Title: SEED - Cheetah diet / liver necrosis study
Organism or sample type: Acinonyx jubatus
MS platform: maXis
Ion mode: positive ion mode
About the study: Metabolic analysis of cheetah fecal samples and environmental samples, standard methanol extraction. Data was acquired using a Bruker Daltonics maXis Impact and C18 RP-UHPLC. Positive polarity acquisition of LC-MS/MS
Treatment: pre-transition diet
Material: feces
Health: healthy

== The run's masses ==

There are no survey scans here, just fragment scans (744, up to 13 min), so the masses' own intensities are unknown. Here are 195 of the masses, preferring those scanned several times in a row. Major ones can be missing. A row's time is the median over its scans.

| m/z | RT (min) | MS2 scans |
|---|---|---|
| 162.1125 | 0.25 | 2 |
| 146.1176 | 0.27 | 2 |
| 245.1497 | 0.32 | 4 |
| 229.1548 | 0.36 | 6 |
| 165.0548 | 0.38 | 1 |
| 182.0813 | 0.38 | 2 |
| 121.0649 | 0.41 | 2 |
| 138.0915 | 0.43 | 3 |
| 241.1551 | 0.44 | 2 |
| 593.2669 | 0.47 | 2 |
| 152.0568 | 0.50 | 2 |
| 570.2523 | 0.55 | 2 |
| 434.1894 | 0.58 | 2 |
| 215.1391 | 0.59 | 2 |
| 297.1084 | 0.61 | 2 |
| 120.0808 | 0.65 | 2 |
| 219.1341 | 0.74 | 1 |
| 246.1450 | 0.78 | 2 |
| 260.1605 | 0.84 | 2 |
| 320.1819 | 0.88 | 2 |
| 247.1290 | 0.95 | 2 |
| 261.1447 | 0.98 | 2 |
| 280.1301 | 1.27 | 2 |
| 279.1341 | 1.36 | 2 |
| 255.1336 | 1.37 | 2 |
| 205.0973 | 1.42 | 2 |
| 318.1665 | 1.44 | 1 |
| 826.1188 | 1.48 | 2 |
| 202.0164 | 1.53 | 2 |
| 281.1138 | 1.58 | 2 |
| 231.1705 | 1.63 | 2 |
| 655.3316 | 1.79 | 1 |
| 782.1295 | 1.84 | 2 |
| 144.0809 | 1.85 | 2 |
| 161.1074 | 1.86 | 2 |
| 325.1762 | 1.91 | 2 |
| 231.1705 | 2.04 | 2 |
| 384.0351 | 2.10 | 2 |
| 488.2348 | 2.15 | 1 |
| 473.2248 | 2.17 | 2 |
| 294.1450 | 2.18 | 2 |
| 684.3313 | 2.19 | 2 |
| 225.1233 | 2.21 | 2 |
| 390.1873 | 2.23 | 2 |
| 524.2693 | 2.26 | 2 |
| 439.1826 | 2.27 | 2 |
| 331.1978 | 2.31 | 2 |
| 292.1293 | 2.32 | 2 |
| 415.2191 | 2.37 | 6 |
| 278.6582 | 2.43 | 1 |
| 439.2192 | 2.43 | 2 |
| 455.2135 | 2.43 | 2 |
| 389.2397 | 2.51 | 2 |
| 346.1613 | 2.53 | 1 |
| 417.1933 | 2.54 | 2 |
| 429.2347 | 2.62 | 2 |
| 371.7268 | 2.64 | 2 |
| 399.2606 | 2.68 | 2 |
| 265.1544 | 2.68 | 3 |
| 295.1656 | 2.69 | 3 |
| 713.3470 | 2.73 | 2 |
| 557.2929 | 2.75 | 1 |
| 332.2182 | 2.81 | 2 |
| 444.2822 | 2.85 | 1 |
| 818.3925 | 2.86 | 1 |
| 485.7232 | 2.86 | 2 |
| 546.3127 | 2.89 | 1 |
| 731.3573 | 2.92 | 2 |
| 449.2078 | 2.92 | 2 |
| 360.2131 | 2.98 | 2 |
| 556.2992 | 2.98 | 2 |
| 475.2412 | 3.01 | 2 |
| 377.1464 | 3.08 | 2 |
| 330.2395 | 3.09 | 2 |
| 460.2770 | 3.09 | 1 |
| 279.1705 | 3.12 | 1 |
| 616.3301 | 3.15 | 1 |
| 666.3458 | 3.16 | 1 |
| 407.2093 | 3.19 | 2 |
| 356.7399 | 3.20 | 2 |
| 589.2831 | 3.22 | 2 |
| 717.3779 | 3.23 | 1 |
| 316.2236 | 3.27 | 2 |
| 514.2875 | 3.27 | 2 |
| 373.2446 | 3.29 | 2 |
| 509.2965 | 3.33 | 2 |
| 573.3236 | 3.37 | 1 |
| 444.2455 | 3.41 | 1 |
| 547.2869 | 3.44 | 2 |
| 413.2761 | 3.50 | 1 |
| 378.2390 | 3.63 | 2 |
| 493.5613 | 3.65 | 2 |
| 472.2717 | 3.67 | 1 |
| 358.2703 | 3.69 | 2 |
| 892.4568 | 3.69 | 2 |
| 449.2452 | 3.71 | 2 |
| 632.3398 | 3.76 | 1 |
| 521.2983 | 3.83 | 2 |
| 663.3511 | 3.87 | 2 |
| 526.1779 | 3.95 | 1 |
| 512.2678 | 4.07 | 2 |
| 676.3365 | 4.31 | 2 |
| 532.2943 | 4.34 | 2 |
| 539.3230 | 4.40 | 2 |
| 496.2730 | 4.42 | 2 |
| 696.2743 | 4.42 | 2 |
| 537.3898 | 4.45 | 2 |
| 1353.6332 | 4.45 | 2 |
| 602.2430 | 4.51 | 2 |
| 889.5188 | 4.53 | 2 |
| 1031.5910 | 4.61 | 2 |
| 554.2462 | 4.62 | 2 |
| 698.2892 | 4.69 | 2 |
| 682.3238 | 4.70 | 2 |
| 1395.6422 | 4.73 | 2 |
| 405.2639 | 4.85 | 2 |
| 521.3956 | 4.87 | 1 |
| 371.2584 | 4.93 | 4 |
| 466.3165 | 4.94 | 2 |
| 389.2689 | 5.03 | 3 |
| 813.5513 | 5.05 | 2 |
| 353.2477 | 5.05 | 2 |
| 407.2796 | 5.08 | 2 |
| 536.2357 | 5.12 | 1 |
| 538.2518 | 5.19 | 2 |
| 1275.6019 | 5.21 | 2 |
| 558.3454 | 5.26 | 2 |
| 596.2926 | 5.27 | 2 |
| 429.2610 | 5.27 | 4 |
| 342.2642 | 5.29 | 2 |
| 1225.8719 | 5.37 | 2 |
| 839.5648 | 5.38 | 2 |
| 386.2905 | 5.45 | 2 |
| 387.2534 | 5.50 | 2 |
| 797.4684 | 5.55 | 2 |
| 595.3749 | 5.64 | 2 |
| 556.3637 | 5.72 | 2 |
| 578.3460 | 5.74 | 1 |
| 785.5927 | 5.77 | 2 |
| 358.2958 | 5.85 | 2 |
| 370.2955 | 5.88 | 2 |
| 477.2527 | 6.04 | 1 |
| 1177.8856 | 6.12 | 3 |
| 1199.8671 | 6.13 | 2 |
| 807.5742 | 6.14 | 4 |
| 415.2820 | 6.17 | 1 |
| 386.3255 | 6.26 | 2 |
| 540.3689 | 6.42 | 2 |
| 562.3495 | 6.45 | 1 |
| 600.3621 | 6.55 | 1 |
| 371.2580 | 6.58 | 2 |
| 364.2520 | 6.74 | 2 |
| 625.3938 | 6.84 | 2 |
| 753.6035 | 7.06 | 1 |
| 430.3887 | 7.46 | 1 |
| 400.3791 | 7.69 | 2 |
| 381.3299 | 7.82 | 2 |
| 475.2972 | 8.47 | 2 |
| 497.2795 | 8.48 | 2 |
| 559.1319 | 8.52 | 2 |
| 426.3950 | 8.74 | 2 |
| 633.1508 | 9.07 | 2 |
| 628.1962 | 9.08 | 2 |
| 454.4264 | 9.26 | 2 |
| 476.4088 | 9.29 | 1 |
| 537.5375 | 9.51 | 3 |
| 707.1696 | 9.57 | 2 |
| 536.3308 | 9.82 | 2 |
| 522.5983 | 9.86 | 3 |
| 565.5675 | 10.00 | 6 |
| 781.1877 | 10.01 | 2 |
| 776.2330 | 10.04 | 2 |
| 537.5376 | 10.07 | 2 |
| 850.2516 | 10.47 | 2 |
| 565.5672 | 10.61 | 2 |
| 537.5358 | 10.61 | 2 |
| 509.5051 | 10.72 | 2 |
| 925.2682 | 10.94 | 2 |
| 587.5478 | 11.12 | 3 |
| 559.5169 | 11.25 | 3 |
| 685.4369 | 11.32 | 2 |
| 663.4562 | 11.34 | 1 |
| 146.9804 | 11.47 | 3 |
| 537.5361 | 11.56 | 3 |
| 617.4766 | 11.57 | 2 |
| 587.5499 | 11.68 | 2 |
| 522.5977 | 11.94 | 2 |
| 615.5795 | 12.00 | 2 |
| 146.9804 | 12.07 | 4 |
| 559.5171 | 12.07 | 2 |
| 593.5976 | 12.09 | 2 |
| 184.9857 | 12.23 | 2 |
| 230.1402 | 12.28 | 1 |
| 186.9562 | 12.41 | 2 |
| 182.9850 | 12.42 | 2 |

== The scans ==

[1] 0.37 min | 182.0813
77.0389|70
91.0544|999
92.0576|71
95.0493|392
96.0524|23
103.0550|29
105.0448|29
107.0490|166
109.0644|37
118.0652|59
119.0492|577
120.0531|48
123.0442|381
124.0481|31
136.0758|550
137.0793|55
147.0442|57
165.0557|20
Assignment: Neutral formula C9H11NO3 ([M+H]+); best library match Tyrosine, SMILES NC(Cc1ccc(O)cc1)C(=O)O. Compound class: Organic acids and derivatives / Carboxylic acids and derivatives.
Peaks: 165.0557 C9H9O3+; 147.0442 C9H7O2+; 136.0758 C8H10NO+ tyrosine immonium; 123.0442 C7H7O2+; 119.0492 C8H7O+; 118.0652 C8H8N+; 109.0644 C7H9O+; 107.0490 C7H7O+ hydroxybenzyl; 103.0550 C8H7+; 95.0493 C6H7O+; 91.0544 C7H7+ benzyl/tropylium; 77.0389 C6H5+ phenyl

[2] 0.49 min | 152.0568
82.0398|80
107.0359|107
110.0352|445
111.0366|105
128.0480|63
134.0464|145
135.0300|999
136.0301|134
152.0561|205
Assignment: guanine, C5H5N5O, [M+H]+, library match (level 2). SMILES Nc1nc(=O)c2[nH]cnc2[nH]1. Compound class: Imidazopyrimidines.
Peaks: 152.0561 C5H6N5O+ (precursor); 135.0300 C5H3N4O+; 134.0464 C5H4N5+; 110.0352 C4H4N3O+; 107.0359 C4H3N4+; 82.0398 C3H4N3+

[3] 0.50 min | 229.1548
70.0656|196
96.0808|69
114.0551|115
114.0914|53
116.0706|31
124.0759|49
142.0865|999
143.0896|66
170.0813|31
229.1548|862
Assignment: [M]+ of C11H21N2O3; best candidate, uncertain: Tmap, CC(C(=O)N1CCCC1C(=O)[O-])[N+](C)(C)C.
Possible structures (probability): Tmap, CC(C(=O)N1CCCC1C(=O)[O-])[N+](C)(C)C as [M]+ (0.69); C[N+](C)(C)CCC(=O)N1CCCC1C(=O)O as [M]+ (in silico) (0.03); something else (0.28)
Peaks: 229.1548 C11H21N2O3+ (precursor); 142.0865 C7H12NO2+; 124.0759 C7H10NO+; 114.0914 C6H12NO+; 114.0551 C5H8NO2+; 96.0808 C6H10N+; 70.0656 C4H8N+

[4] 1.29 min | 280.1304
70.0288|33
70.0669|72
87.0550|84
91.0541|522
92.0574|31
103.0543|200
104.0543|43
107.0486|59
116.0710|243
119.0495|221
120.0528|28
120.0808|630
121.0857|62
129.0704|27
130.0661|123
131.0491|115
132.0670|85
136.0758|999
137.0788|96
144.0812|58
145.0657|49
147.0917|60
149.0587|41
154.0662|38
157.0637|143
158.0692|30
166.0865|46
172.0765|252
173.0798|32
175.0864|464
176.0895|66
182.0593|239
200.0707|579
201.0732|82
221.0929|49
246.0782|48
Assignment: Tentatively asparaginyl-phenylalanine, NC(=O)CC(N)C(=O)NC(Cc1ccccc1)C(=O)O or a related isomer (C13H17N3O4, [M+H]+). Class: Carboxylic acids and derivatives.
Peaks: 221.0929 C11H13N2O3+; 200.0707 C12H10NO2+; 182.0593 C12H8NO+; 175.0864 C10H11N2O+; 172.0765 C11H10NO+; 166.0865 C9H12NO2+; 157.0637 C9H7N3+•; 147.0917 C9H11N2+; 145.0657 C10H9O+; 144.0812 C10H10N+; 136.0758 C8H10NO+; 131.0491 C9H7O+; 130.0661 C9H8N+; 120.0808 C8H10N+; 119.0495 C8H7O+; 116.0710 C5H10NO2+; 107.0486 C7H7O+; 103.0543 C8H7+; 91.0541 C7H7+; 87.0550 C3H7N2O+

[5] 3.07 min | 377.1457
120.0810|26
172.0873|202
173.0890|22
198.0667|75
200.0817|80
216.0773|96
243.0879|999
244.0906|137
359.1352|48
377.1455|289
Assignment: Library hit: Riboflavin; C17H20N4O6; [M+H]+; Cc1cc2nc3c(O)nc(=O)nc-3n(CC(O)C(O)C(O)CO)c2cc1C. Compound class: Pteridines and derivatives.
Peaks: 377.1455 C17H21N4O6+ (precursor); 359.1352 C17H19N4O5+; 243.0879 C12H11N4O2+; 200.0817 C11H10N3O+; 198.0667 C11H8N3O+; 172.0873 C10H10N3+

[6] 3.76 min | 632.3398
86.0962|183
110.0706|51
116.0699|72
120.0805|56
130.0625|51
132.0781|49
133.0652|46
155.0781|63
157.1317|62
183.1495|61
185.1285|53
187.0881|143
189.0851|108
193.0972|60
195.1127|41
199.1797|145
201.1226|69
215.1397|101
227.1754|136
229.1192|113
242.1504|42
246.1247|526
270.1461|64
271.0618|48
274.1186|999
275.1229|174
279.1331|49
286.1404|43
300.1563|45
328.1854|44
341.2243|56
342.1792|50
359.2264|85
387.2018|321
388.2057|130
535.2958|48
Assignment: Tentatively CCC(C)C(NC(=O)C(CC(C)C)NC(=O)C(Cc1c[nH]c2ccccc12)NC(=O)C(N)CO)C(=O)NC(CC(N)=O)C(=O)O or a related isomer (C30H45N7O8, [M+H]+).
Possible structures for C30H45N7O8 [M+H]+ (probability): CCC(C)C(NC(=O)C(CC(C)C)NC(=O)C(Cc1c[nH]c2ccccc12)NC(=O)C(N)CO)C(=O)NC(CC(N)=O)C(=O)O (0.13); CC(C)CC(NC(=O)C(CC(C)C)NC(=O)C(Cc1c[nH]c2ccccc12)NC(=O)C(N)CO)C(=O)NC(CC(N)=O)C(=O)O (in silico) (0.04); something else (0.83)
Peaks: 359.2264 C11H31N6O7+; 274.1186 C14H16N3O3+; 270.1461 C13H16N7+; 246.1247 C13H16N3O2+; 242.1504 C11H20N3O3+; 227.1754 C12H23N2O2+; 215.1397 C10H19N2O3+; 195.1127 C10H15N2O2+; 193.0972 C10H13N2O2+; 185.1285 C9H17N2O2+; 183.1495 C10H19N2O+; 133.0652 C9H9O+; 120.0805 C8H10N+; 116.0699 C5H10NO2+; 110.0706 C5H8N3+; 86.0962 C5H12N+

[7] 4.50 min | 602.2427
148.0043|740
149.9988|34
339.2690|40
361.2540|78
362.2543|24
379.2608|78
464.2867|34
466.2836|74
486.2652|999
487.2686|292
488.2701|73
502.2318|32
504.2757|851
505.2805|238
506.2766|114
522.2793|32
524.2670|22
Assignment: [M+Na]+ of C26H45NO9S2; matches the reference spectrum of CC(CCC(=O)NCCS(=O)(=O)O)C1CCC2C3CCC4CC(OS(=O)(=O)O)CCC4(C)C3CC(O)C12C. The spectrum does not separate it from CC(CCC(=O)NCCS(=O)(=O)O)C1CCC2C3C(O)CC4CC(OS(=O)(=O)O)CCC4(C)C3CCC12C.
Peaks: 504.2757 C26H43NNaO5S+; 486.2652 C25H42O7S+•; 466.2836 C22H44NO7S+; 464.2867 C22H42NO9+; 361.2540 C21H38NaOS+; 149.9988 C5H5NNaOS+; 148.0043 C2H7NNaO3S+

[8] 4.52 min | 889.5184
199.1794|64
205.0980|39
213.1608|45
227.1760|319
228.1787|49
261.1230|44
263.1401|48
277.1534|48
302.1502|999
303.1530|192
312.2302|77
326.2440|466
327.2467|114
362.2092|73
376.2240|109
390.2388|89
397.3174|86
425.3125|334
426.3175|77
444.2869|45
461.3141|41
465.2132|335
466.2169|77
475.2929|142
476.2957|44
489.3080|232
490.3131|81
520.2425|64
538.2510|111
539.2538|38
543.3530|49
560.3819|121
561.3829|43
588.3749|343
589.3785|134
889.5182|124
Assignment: Tentatively CC(C)CC(N)C(=O)NC(CC(C)C)C(=O)NC(C(=O)NC(C(=O)NC(Cc1ccc(O)cc1)C(=O)N1CCCC1C(=O)NC(Cc1c[nH]c2ccccc12)C(=O)O)C(C)C)C(C)C or a related isomer (C47H68N8O9, [M+H]+). Class: Polypeptides.
Peaks: 889.5182 C47H69N8O9+ (precursor); 560.3819 C30H50N5O5+; 538.2510 C24H36N5O9+; 397.3174 C21H41N4O3+; 390.2388 C21H32N3O4+; 362.2092 C20H24N7+; 326.2440 C17H32N3O3+; 302.1502 C16H20N3O3+; 263.1401 C14H19N2O3+; 261.1230 C14H17N2O3+; 227.1760 C12H23N2O2+; 213.1608 C11H21N2O2+

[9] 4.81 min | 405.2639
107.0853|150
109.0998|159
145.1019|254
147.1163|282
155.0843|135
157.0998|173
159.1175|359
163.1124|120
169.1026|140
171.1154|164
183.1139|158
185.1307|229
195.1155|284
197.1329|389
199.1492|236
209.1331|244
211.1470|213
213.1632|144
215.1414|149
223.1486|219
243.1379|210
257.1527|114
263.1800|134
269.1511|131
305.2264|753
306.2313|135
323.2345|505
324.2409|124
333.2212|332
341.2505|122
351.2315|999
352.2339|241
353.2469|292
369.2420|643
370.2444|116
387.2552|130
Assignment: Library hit: 3a-7,12-diketo-cholanic-acid; C24H36O5; [M+H]+; C1C(=O)C2(C)C(C(C)CCC(=O)O)CCC2C2C(=O)CC3CC(O)CCC3(C)C12. (Lipids and lipid-like molecules > Steroids and steroid derivatives).
Peaks: 369.2420 C24H33O3+; 351.2315 C24H31O2+; 333.2212 C24H29O+; 305.2264 C23H29+; 243.1379 C16H19O2+; 209.1331 C16H17+; 199.1492 C15H19+; 197.1329 C15H17+; 163.1124 C11H15O+; 159.1175 C12H15+; 147.1163 C11H15+; 145.1019 C11H13+; 107.0853 C8H11+

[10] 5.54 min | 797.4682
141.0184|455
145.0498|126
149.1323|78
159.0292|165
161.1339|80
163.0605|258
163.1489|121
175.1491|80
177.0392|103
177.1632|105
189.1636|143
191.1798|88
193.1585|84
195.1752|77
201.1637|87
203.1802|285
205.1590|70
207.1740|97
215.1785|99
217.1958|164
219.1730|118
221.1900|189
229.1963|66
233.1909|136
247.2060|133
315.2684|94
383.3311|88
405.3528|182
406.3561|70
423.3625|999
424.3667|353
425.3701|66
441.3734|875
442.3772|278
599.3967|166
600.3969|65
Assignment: Tentatively Soyasaponin III, CC1(C)CC(O)C2(C)CCC3(C)C(=CCC4C5(C)CCC(OC6OC(C(=O)O)C(O)C(O)C6OC6OC(CO)C(O)C(O)C6O)C(C)(CO)C5CCC43C)C2C1 or a related isomer (C42H68O14, [M+H]+). Class: Prenol lipids.
Peaks: 599.3967 C36H55O7+; 441.3734 C30H49O2+; 423.3625 C30H47O+; 405.3528 C30H45+; 383.3311 C27H43O+; 315.2684 C22H35O+; 247.2060 C17H27O+; 233.1909 C16H25O+; 221.1900 C15H25O+; 217.1958 C16H25+; 207.1740 C14H23O+; 205.1590 C14H21O+; 203.1802 C15H23+; 201.1637 C15H21+; 195.1752 C13H23O+; 193.1585 C13H21O+; 191.1798 C14H23+; 189.1636 C14H21+; 177.1632 C13H21+; 177.0392 C6H9O6+; 175.1491 C13H19+; 163.1489 C12H19+; 163.0605 C6H11O5+; 159.0292 C6H7O5+; 149.1323 C11H17+; 145.0498 C6H9O4+; 141.0184 C6H5O4+

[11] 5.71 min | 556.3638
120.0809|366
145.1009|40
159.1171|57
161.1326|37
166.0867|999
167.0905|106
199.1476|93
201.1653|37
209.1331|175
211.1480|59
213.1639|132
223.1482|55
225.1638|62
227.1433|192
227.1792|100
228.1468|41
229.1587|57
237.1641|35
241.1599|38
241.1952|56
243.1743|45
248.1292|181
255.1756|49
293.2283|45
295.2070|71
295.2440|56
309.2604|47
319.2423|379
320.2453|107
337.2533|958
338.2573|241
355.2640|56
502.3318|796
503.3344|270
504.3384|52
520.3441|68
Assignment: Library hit: Phe-CA; C33H49NO6; [M+H]+; CC(CCC(=O)NC(Cc1ccccc1)C(=O)O)C1CCC2C3C(O)CC4CC(O)CCC4(C)C3CC(O)C12C.
Peaks: 520.3441 C33H46NO4+; 502.3318 C33H44NO3+; 355.2640 C24H35O2+; 337.2533 C24H33O+; 319.2423 C24H31+; 248.1292 C14H18NO3+; 243.1743 C17H23O+; 241.1952 C18H25+; 237.1641 C18H21+; 229.1587 C16H21O+; 227.1792 C17H23+; 227.1433 C16H19O+; 225.1638 C17H21+; 223.1482 C17H19+; 213.1639 C16H21+; 211.1480 C16H19+; 209.1331 C16H17+; 199.1476 C15H19+; 166.0867 C9H12NO2+; 161.1326 C12H17+; 159.1171 C12H15+; 145.1009 C11H13+; 120.0809 C8H10N+ phenylalanine immonium

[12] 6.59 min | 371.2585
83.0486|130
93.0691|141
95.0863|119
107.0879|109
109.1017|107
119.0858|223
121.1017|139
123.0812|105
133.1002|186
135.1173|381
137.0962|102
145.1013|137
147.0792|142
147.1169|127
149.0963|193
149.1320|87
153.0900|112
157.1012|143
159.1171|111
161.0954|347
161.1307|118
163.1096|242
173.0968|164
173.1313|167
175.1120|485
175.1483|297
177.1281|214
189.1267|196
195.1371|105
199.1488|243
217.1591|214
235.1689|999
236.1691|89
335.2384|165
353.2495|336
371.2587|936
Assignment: Likely 3-oxochola-4,6-dien-24-oate, CC(CCC(=O)O)C1CCC2C3C=CC4=CC(=O)CCC4(C)C3CCC12C (C24H34O3, [M+H]+). Class: Steroids and steroid derivatives.
Possible structures for C24H34O3 [M+H]+ (probability): 3-oxochola-4,6-dien-24-oate, CC(CCC(=O)O)C1CCC2C3C=CC4=CC(=O)CCC4(C)C3CCC12C (0.86); C=CCC1CC2=CC(=O)CCC2(C)C2CCC3(C)C(CC(=O)O)CCC3C12 (0.03); something else (0.11)
Peaks: 371.2587 C24H35O3+ (precursor); 235.1689 C15H23O2+; 217.1591 C15H21O+; 199.1488 C15H19+; 189.1267 C13H17O+; 177.1281 C12H17O+; 175.1483 C13H19+; 175.1120 C12H15O+; 173.0968 C12H13O+; 161.0954 C11H13O+; 159.1171 C12H15+; 157.1012 C12H13+; 149.1320 C11H17+; 149.0963 C10H13O+; 147.1169 C11H15+; 145.1013 C11H13+; 137.0962 C9H13O+; 135.1173 C10H15+; 123.0812 C8H11O+; 121.1017 C9H13+; 119.0858 C9H11+; 109.1017 C8H13+; 95.0863 C7H11+; 93.0691 C7H9+; 83.0486 C5H7O+

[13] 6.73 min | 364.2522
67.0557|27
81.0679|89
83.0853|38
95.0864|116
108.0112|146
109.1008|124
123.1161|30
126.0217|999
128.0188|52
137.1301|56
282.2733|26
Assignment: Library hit: Tau-C16:0; C18H37NO4S; [M+H]+; CCCCCCCCCCCCCCCC(=O)NCCS(=O)(=O)O. The spectrum does not place double bonds or branches. (Lipids and lipid-like molecules / Fatty Acyls).
Peaks: 126.0217 C2H8NO3S+; 123.1161 C9H15+; 109.1008 C8H13+; 108.0112 C2H6NO2S+; 95.0864 C7H11+; 83.0853 C6H11+

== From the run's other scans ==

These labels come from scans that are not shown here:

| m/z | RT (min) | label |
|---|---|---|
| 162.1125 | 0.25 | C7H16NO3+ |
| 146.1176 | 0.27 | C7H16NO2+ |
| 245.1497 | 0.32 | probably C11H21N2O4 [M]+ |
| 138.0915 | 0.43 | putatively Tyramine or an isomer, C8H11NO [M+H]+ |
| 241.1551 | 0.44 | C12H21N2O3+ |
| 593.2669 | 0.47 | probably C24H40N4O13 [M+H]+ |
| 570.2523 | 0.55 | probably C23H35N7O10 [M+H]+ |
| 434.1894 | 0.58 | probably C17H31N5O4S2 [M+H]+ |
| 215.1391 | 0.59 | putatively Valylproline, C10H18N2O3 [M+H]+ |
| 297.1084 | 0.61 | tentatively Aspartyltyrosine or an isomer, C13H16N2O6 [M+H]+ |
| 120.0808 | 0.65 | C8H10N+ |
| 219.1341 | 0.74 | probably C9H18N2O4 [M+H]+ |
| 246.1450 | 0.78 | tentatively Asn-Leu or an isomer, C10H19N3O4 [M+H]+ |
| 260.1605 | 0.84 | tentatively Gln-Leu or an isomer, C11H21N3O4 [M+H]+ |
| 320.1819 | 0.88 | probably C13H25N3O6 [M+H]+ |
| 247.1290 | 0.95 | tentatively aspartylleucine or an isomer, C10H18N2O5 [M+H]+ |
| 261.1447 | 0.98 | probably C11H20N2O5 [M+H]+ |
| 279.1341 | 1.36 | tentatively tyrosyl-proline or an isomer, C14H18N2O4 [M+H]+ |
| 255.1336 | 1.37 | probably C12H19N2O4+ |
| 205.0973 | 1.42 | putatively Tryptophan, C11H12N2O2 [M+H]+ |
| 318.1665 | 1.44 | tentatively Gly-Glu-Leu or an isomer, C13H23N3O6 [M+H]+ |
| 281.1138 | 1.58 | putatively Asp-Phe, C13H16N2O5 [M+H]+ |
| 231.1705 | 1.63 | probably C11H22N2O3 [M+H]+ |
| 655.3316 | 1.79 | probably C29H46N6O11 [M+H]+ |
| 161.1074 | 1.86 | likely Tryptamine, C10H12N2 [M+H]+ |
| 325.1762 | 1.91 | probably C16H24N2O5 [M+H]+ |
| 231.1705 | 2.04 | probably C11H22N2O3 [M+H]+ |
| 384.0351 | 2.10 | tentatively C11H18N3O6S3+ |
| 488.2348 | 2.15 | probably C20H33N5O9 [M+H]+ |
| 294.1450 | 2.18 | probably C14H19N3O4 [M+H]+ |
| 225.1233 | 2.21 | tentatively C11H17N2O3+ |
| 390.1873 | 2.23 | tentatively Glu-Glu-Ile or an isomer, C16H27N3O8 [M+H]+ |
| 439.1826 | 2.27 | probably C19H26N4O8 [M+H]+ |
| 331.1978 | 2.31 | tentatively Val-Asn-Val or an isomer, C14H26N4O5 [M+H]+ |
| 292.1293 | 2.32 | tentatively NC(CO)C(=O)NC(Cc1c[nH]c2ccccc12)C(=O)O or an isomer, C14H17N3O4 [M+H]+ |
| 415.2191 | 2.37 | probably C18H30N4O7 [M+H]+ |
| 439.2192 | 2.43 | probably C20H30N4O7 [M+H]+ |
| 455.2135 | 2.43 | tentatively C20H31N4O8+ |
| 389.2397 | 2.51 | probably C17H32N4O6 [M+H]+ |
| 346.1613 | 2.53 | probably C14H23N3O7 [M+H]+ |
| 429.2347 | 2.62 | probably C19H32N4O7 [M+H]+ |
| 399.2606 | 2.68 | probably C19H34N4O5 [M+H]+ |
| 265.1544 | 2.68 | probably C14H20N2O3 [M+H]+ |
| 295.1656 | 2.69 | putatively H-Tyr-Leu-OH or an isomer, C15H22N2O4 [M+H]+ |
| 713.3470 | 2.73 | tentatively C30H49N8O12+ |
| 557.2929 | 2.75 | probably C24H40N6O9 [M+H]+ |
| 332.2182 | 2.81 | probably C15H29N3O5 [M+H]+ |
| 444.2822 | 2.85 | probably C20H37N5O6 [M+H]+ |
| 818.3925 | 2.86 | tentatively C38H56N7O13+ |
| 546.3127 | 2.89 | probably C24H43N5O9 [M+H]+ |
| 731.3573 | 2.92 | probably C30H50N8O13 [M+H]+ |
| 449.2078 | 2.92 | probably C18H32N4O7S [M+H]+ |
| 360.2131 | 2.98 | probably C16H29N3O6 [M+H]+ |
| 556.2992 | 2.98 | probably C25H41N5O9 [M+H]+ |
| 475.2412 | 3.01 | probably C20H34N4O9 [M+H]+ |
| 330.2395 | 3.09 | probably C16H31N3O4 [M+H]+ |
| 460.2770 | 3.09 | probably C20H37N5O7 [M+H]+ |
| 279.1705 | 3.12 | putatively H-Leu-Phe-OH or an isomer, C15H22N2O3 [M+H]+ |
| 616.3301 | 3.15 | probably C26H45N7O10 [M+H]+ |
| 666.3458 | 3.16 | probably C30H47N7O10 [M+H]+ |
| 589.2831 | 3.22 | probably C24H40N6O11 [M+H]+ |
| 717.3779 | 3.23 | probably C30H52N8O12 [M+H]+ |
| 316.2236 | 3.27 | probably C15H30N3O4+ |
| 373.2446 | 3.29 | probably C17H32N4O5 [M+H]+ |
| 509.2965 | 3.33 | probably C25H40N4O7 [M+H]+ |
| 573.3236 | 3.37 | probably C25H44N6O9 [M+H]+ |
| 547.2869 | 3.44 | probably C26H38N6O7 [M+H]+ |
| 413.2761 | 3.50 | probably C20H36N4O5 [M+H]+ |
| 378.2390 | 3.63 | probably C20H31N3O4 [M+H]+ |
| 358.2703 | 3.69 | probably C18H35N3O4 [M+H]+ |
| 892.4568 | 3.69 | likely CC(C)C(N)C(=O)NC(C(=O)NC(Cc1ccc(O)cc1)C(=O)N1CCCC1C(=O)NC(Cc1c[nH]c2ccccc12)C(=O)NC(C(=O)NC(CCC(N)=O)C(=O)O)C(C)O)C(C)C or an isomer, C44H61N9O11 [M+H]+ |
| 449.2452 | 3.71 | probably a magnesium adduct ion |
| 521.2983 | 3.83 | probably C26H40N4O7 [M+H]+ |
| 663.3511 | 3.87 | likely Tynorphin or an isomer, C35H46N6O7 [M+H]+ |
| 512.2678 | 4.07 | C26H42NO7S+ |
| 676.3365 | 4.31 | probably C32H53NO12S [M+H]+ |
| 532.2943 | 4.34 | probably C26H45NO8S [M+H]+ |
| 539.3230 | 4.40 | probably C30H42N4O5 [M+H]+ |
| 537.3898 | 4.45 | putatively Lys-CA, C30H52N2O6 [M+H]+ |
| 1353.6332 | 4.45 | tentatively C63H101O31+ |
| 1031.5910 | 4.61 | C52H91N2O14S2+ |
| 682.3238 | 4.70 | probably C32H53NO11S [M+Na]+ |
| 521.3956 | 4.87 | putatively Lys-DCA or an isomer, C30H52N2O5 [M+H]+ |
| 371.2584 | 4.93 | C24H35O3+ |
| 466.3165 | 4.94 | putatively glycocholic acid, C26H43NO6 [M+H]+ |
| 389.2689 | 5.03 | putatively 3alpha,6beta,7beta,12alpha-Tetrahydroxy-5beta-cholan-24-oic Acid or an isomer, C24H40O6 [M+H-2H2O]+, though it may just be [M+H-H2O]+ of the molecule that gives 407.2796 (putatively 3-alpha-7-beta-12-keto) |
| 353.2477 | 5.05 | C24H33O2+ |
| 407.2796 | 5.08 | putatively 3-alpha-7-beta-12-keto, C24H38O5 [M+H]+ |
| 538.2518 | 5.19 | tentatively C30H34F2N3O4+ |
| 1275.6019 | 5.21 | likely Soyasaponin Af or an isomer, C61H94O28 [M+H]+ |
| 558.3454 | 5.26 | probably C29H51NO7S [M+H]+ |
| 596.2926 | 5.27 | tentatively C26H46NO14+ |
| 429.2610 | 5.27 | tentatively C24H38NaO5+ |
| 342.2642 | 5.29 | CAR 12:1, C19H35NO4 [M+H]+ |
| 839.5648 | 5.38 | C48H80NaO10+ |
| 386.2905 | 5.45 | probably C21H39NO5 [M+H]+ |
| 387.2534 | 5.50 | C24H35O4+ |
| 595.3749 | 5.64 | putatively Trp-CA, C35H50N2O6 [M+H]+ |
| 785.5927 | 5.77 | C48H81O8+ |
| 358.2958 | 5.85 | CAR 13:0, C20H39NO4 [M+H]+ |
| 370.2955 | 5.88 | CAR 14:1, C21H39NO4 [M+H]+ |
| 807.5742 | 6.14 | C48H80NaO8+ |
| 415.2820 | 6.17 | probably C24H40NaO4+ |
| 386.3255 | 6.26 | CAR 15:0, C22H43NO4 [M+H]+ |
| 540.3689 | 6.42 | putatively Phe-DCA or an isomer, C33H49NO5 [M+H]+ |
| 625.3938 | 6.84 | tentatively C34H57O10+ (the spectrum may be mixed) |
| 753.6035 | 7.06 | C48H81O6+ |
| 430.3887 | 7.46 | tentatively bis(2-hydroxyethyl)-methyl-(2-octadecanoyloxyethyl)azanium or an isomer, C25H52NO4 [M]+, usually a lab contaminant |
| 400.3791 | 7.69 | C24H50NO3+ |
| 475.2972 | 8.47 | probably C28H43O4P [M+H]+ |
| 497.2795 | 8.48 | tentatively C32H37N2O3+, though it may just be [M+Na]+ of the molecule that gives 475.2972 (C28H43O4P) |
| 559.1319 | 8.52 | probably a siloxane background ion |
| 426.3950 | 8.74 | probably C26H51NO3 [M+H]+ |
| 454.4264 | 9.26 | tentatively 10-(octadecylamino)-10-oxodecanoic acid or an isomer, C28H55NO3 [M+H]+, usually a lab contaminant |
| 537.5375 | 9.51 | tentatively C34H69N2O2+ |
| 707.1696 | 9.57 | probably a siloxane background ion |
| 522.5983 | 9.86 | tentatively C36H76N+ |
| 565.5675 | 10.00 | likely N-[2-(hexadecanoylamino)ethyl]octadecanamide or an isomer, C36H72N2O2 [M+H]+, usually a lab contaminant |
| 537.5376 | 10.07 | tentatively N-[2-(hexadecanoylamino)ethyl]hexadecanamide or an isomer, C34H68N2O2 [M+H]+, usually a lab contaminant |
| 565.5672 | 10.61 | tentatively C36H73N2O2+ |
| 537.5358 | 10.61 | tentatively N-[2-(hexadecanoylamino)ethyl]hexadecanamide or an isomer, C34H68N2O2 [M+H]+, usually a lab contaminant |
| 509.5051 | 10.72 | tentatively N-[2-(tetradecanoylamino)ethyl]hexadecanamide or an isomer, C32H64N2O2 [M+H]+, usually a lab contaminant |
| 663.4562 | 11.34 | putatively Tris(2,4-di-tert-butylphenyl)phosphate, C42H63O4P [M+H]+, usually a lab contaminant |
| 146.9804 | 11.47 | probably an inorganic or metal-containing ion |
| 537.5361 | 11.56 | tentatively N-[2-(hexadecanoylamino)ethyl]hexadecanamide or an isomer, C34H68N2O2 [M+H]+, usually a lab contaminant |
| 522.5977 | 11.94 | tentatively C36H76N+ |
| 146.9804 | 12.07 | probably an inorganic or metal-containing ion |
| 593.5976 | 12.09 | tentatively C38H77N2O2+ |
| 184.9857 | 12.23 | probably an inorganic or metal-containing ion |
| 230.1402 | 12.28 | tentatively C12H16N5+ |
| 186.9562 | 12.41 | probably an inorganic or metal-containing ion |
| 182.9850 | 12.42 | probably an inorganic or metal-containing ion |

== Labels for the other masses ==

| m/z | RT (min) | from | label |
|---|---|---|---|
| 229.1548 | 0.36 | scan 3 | tentatively Tmap, C11H21N2O3 [M]+ |
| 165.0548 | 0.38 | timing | probably [M+H-NH3]+ of the molecule that gives 182.0813 (putatively Tyrosine) |
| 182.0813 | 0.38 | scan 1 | putatively Tyrosine, C9H11NO3 [M+H]+ |
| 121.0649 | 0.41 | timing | probably [M+H-NH3]+ of the molecule that gives 138.0915 (putatively Tyramine or an isomer) |
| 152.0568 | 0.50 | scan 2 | putatively guanine, C5H5N5O [M+H]+ |
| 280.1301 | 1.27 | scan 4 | tentatively asparaginyl-phenylalanine or an isomer, C13H17N3O4 [M+H]+ |
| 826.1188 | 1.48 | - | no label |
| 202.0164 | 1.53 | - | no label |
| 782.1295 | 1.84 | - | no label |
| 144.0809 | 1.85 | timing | probably [M+H-NH3]+ of the molecule that gives 161.1074 (likely Tryptamine) |
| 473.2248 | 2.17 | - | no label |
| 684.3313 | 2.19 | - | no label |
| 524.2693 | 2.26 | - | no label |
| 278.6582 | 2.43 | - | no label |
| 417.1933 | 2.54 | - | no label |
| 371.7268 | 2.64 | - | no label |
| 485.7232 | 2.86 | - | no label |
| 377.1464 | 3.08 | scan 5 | putatively Riboflavin, C17H20N4O6 [M+H]+ |
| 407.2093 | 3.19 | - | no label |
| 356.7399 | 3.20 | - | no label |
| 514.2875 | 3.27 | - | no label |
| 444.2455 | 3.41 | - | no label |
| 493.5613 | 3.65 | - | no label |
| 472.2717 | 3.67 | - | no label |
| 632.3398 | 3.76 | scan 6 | tentatively CCC(C)C(NC(=O)C(CC(C)C)NC(=O)C(Cc1c[nH]c2ccccc12)NC(=O)C(N)CO)C(=O)NC(CC(N)=O)C(=O)O or an isomer, C30H45N7O8 [M+H]+ |
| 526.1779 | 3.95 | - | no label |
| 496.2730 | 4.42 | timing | probably [M+H-2H2O]+ of the molecule that gives 532.2943 (C26H45NO8S) |
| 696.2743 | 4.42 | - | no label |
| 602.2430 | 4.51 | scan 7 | putatively CC(CCC(=O)NCCS(=O)(=O)O)C1CCC2C3CCC4CC(OS(=O)(=O)O)CCC4(C)C3CC(O)C12C or an isomer, C26H45NO9S2 [M+Na]+ |
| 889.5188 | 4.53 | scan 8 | tentatively CC(C)CC(N)C(=O)NC(CC(C)C)C(=O)NC(C(=O)NC(C(=O)NC(Cc1ccc(O)cc1)C(=O)N1CCCC1C(=O)NC(Cc1c[nH]c2ccccc12)C(=O)O)C(C)C)C(C)C or an isomer, C47H68N8O9 [M+H]+ |
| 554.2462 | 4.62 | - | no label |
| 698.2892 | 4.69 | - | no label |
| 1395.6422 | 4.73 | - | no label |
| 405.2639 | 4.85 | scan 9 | putatively 3a-7,12-diketo-cholanic-acid, C24H36O5 [M+H]+ |
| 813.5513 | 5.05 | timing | probably [2M+H]+ of the molecule that gives 407.2796 (putatively 3-alpha-7-beta-12-keto) |
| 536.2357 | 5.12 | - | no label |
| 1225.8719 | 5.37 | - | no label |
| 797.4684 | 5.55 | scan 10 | tentatively Soyasaponin III or an isomer, C42H68O14 [M+H]+ |
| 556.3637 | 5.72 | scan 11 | putatively Phe-CA, C33H49NO6 [M+H]+ |
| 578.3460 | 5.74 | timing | probably [M+Na]+ of the molecule that gives 556.3637 (putatively Phe-CA) |
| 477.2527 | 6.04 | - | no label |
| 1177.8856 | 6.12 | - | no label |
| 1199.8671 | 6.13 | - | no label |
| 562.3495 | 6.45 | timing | probably [M+Na]+ of the molecule that gives 540.3689 (putatively Phe-DCA or an isomer) |
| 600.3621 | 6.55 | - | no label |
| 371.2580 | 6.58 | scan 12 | likely 3-oxochola-4,6-dien-24-oate, C24H34O3 [M+H]+ |
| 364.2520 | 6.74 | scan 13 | putatively Tau-C16:0 or an isomer, C18H37NO4S [M+H]+ |
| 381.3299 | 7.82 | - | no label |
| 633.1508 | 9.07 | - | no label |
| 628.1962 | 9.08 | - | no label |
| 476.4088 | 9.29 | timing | probably [M+Na]+ of the molecule that gives 454.4264 (tentatively 10-(octadecylamino)-10-oxodecanoic acid or an isomer), usually a lab contaminant |
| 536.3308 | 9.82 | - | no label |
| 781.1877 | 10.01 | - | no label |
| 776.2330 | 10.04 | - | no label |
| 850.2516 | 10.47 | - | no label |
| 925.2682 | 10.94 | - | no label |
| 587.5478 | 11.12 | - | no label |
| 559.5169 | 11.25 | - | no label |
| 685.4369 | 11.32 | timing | probably [M+Na]+ of the molecule that gives 663.4562 (putatively Tris(2,4-di-tert-butylphenyl)phosphate), usually a lab contaminant |
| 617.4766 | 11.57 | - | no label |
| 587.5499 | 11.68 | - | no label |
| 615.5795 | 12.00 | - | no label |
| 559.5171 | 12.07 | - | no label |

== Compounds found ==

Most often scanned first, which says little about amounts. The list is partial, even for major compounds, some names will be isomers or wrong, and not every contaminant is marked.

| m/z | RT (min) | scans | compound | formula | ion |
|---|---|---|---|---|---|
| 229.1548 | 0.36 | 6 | tentatively Tmap | C11H21N2O3 | [M]+ |
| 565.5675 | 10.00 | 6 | likely N-[2-(hexadecanoylamino)ethyl]octadecanamide or an isomer, usually a lab contaminant | C36H72N2O2 | [M+H]+ |
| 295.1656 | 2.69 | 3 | putatively H-Tyr-Leu-OH or an isomer | C15H22N2O4 | [M+H]+ |
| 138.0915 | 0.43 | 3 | putatively Tyramine or an isomer | C8H11NO | [M+H]+ |
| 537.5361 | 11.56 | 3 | tentatively N-[2-(hexadecanoylamino)ethyl]hexadecanamide or an isomer, usually a lab contaminant | C34H68N2O2 | [M+H]+ |
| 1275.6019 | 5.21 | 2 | likely Soyasaponin Af or an isomer | C61H94O28 | [M+H]+ |
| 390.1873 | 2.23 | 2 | tentatively Glu-Glu-Ile or an isomer | C16H27N3O8 | [M+H]+ |
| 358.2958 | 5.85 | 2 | CAR 13:0 | C20H39NO4 | [M+H]+ |
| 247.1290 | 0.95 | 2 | tentatively aspartylleucine or an isomer | C10H18N2O5 | [M+H]+ |
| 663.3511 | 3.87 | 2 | likely Tynorphin or an isomer | C35H46N6O7 | [M+H]+ |
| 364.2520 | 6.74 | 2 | putatively Tau-C16:0 or an isomer | C18H37NO4S | [M+H]+ |
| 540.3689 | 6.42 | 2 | putatively Phe-DCA or an isomer | C33H49NO5 | [M+H]+ |
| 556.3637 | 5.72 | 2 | putatively Phe-CA | C33H49NO6 | [M+H]+ |
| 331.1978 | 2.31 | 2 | tentatively Val-Asn-Val or an isomer | C14H26N4O5 | [M+H]+ |
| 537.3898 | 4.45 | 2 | putatively Lys-CA | C30H52N2O6 | [M+H]+ |
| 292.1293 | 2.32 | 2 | tentatively NC(CO)C(=O)NC(Cc1c[nH]c2ccccc12)C(=O)O or an isomer | C14H17N3O4 | [M+H]+ |
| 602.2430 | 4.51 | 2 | putatively CC(CCC(=O)NCCS(=O)(=O)O)C1CCC2C3CCC4CC(OS(=O)(=O)O)CCC4(C)C3CC(O)C12C or an isomer | C26H45NO9S2 | [M+Na]+ |
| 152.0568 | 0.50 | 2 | putatively guanine | C5H5N5O | [M+H]+ |
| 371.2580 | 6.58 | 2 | likely 3-oxochola-4,6-dien-24-oate | C24H34O3 | [M+H]+ |
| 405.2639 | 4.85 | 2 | putatively 3a-7,12-diketo-cholanic-acid | C24H36O5 | [M+H]+ |
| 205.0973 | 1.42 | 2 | putatively Tryptophan | C11H12N2O2 | [M+H]+ |
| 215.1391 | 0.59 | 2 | putatively Valylproline | C10H18N2O3 | [M+H]+ |
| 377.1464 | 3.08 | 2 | putatively Riboflavin | C17H20N4O6 | [M+H]+ |
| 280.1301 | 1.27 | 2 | tentatively asparaginyl-phenylalanine or an isomer | C13H17N3O4 | [M+H]+ |
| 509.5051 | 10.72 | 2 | tentatively N-[2-(tetradecanoylamino)ethyl]hexadecanamide or an isomer, usually a lab contaminant | C32H64N2O2 | [M+H]+ |
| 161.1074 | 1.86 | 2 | likely Tryptamine | C10H12N2 | [M+H]+ |
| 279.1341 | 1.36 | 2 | tentatively tyrosyl-proline or an isomer | C14H18N2O4 | [M+H]+ |
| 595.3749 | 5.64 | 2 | putatively Trp-CA | C35H50N2O6 | [M+H]+ |
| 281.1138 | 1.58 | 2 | putatively Asp-Phe | C13H16N2O5 | [M+H]+ |
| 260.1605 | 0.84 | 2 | tentatively Gln-Leu or an isomer | C11H21N3O4 | [M+H]+ |
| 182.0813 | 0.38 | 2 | putatively Tyrosine | C9H11NO3 | [M+H]+ |
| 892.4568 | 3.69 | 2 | likely CC(C)C(N)C(=O)NC(C(=O)NC(Cc1ccc(O)cc1)C(=O)N1CCCC1C(=O)NC(Cc1c[nH]c2ccccc12)C(=O)NC(C(=O)NC(CCC(N)=O)C(=O)O)C(C)O)C(C)C or an isomer | C44H61N9O11 | [M+H]+ |
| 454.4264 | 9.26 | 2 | tentatively 10-(octadecylamino)-10-oxodecanoic acid or an isomer, usually a lab contaminant | C28H55NO3 | [M+H]+ |
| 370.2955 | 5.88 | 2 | CAR 14:1 | C21H39NO4 | [M+H]+ |
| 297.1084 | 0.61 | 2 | tentatively Aspartyltyrosine or an isomer | C13H16N2O6 | [M+H]+ |
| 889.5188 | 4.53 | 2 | tentatively CC(C)CC(N)C(=O)NC(CC(C)C)C(=O)NC(C(=O)NC(C(=O)NC(Cc1ccc(O)cc1)C(=O)N1CCCC1C(=O)NC(Cc1c[nH]c2ccccc12)C(=O)O)C(C)C)C(C)C or an isomer | C47H68N8O9 | [M+H]+ |
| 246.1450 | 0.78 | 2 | tentatively Asn-Leu or an isomer | C10H19N3O4 | [M+H]+ |
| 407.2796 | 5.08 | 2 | putatively 3-alpha-7-beta-12-keto | C24H38O5 | [M+H]+ |
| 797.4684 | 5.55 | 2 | tentatively Soyasaponin III or an isomer | C42H68O14 | [M+H]+ |
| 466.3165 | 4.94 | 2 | putatively glycocholic acid | C26H43NO6 | [M+H]+ |
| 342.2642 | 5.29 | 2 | CAR 12:1 | C19H35NO4 | [M+H]+ |
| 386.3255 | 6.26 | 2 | CAR 15:0 | C22H43NO4 | [M+H]+ |
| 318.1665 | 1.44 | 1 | tentatively Gly-Glu-Leu or an isomer | C13H23N3O6 | [M+H]+ |
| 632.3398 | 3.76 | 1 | tentatively CCC(C)C(NC(=O)C(CC(C)C)NC(=O)C(Cc1c[nH]c2ccccc12)NC(=O)C(N)CO)C(=O)NC(CC(N)=O)C(=O)O or an isomer | C30H45N7O8 | [M+H]+ |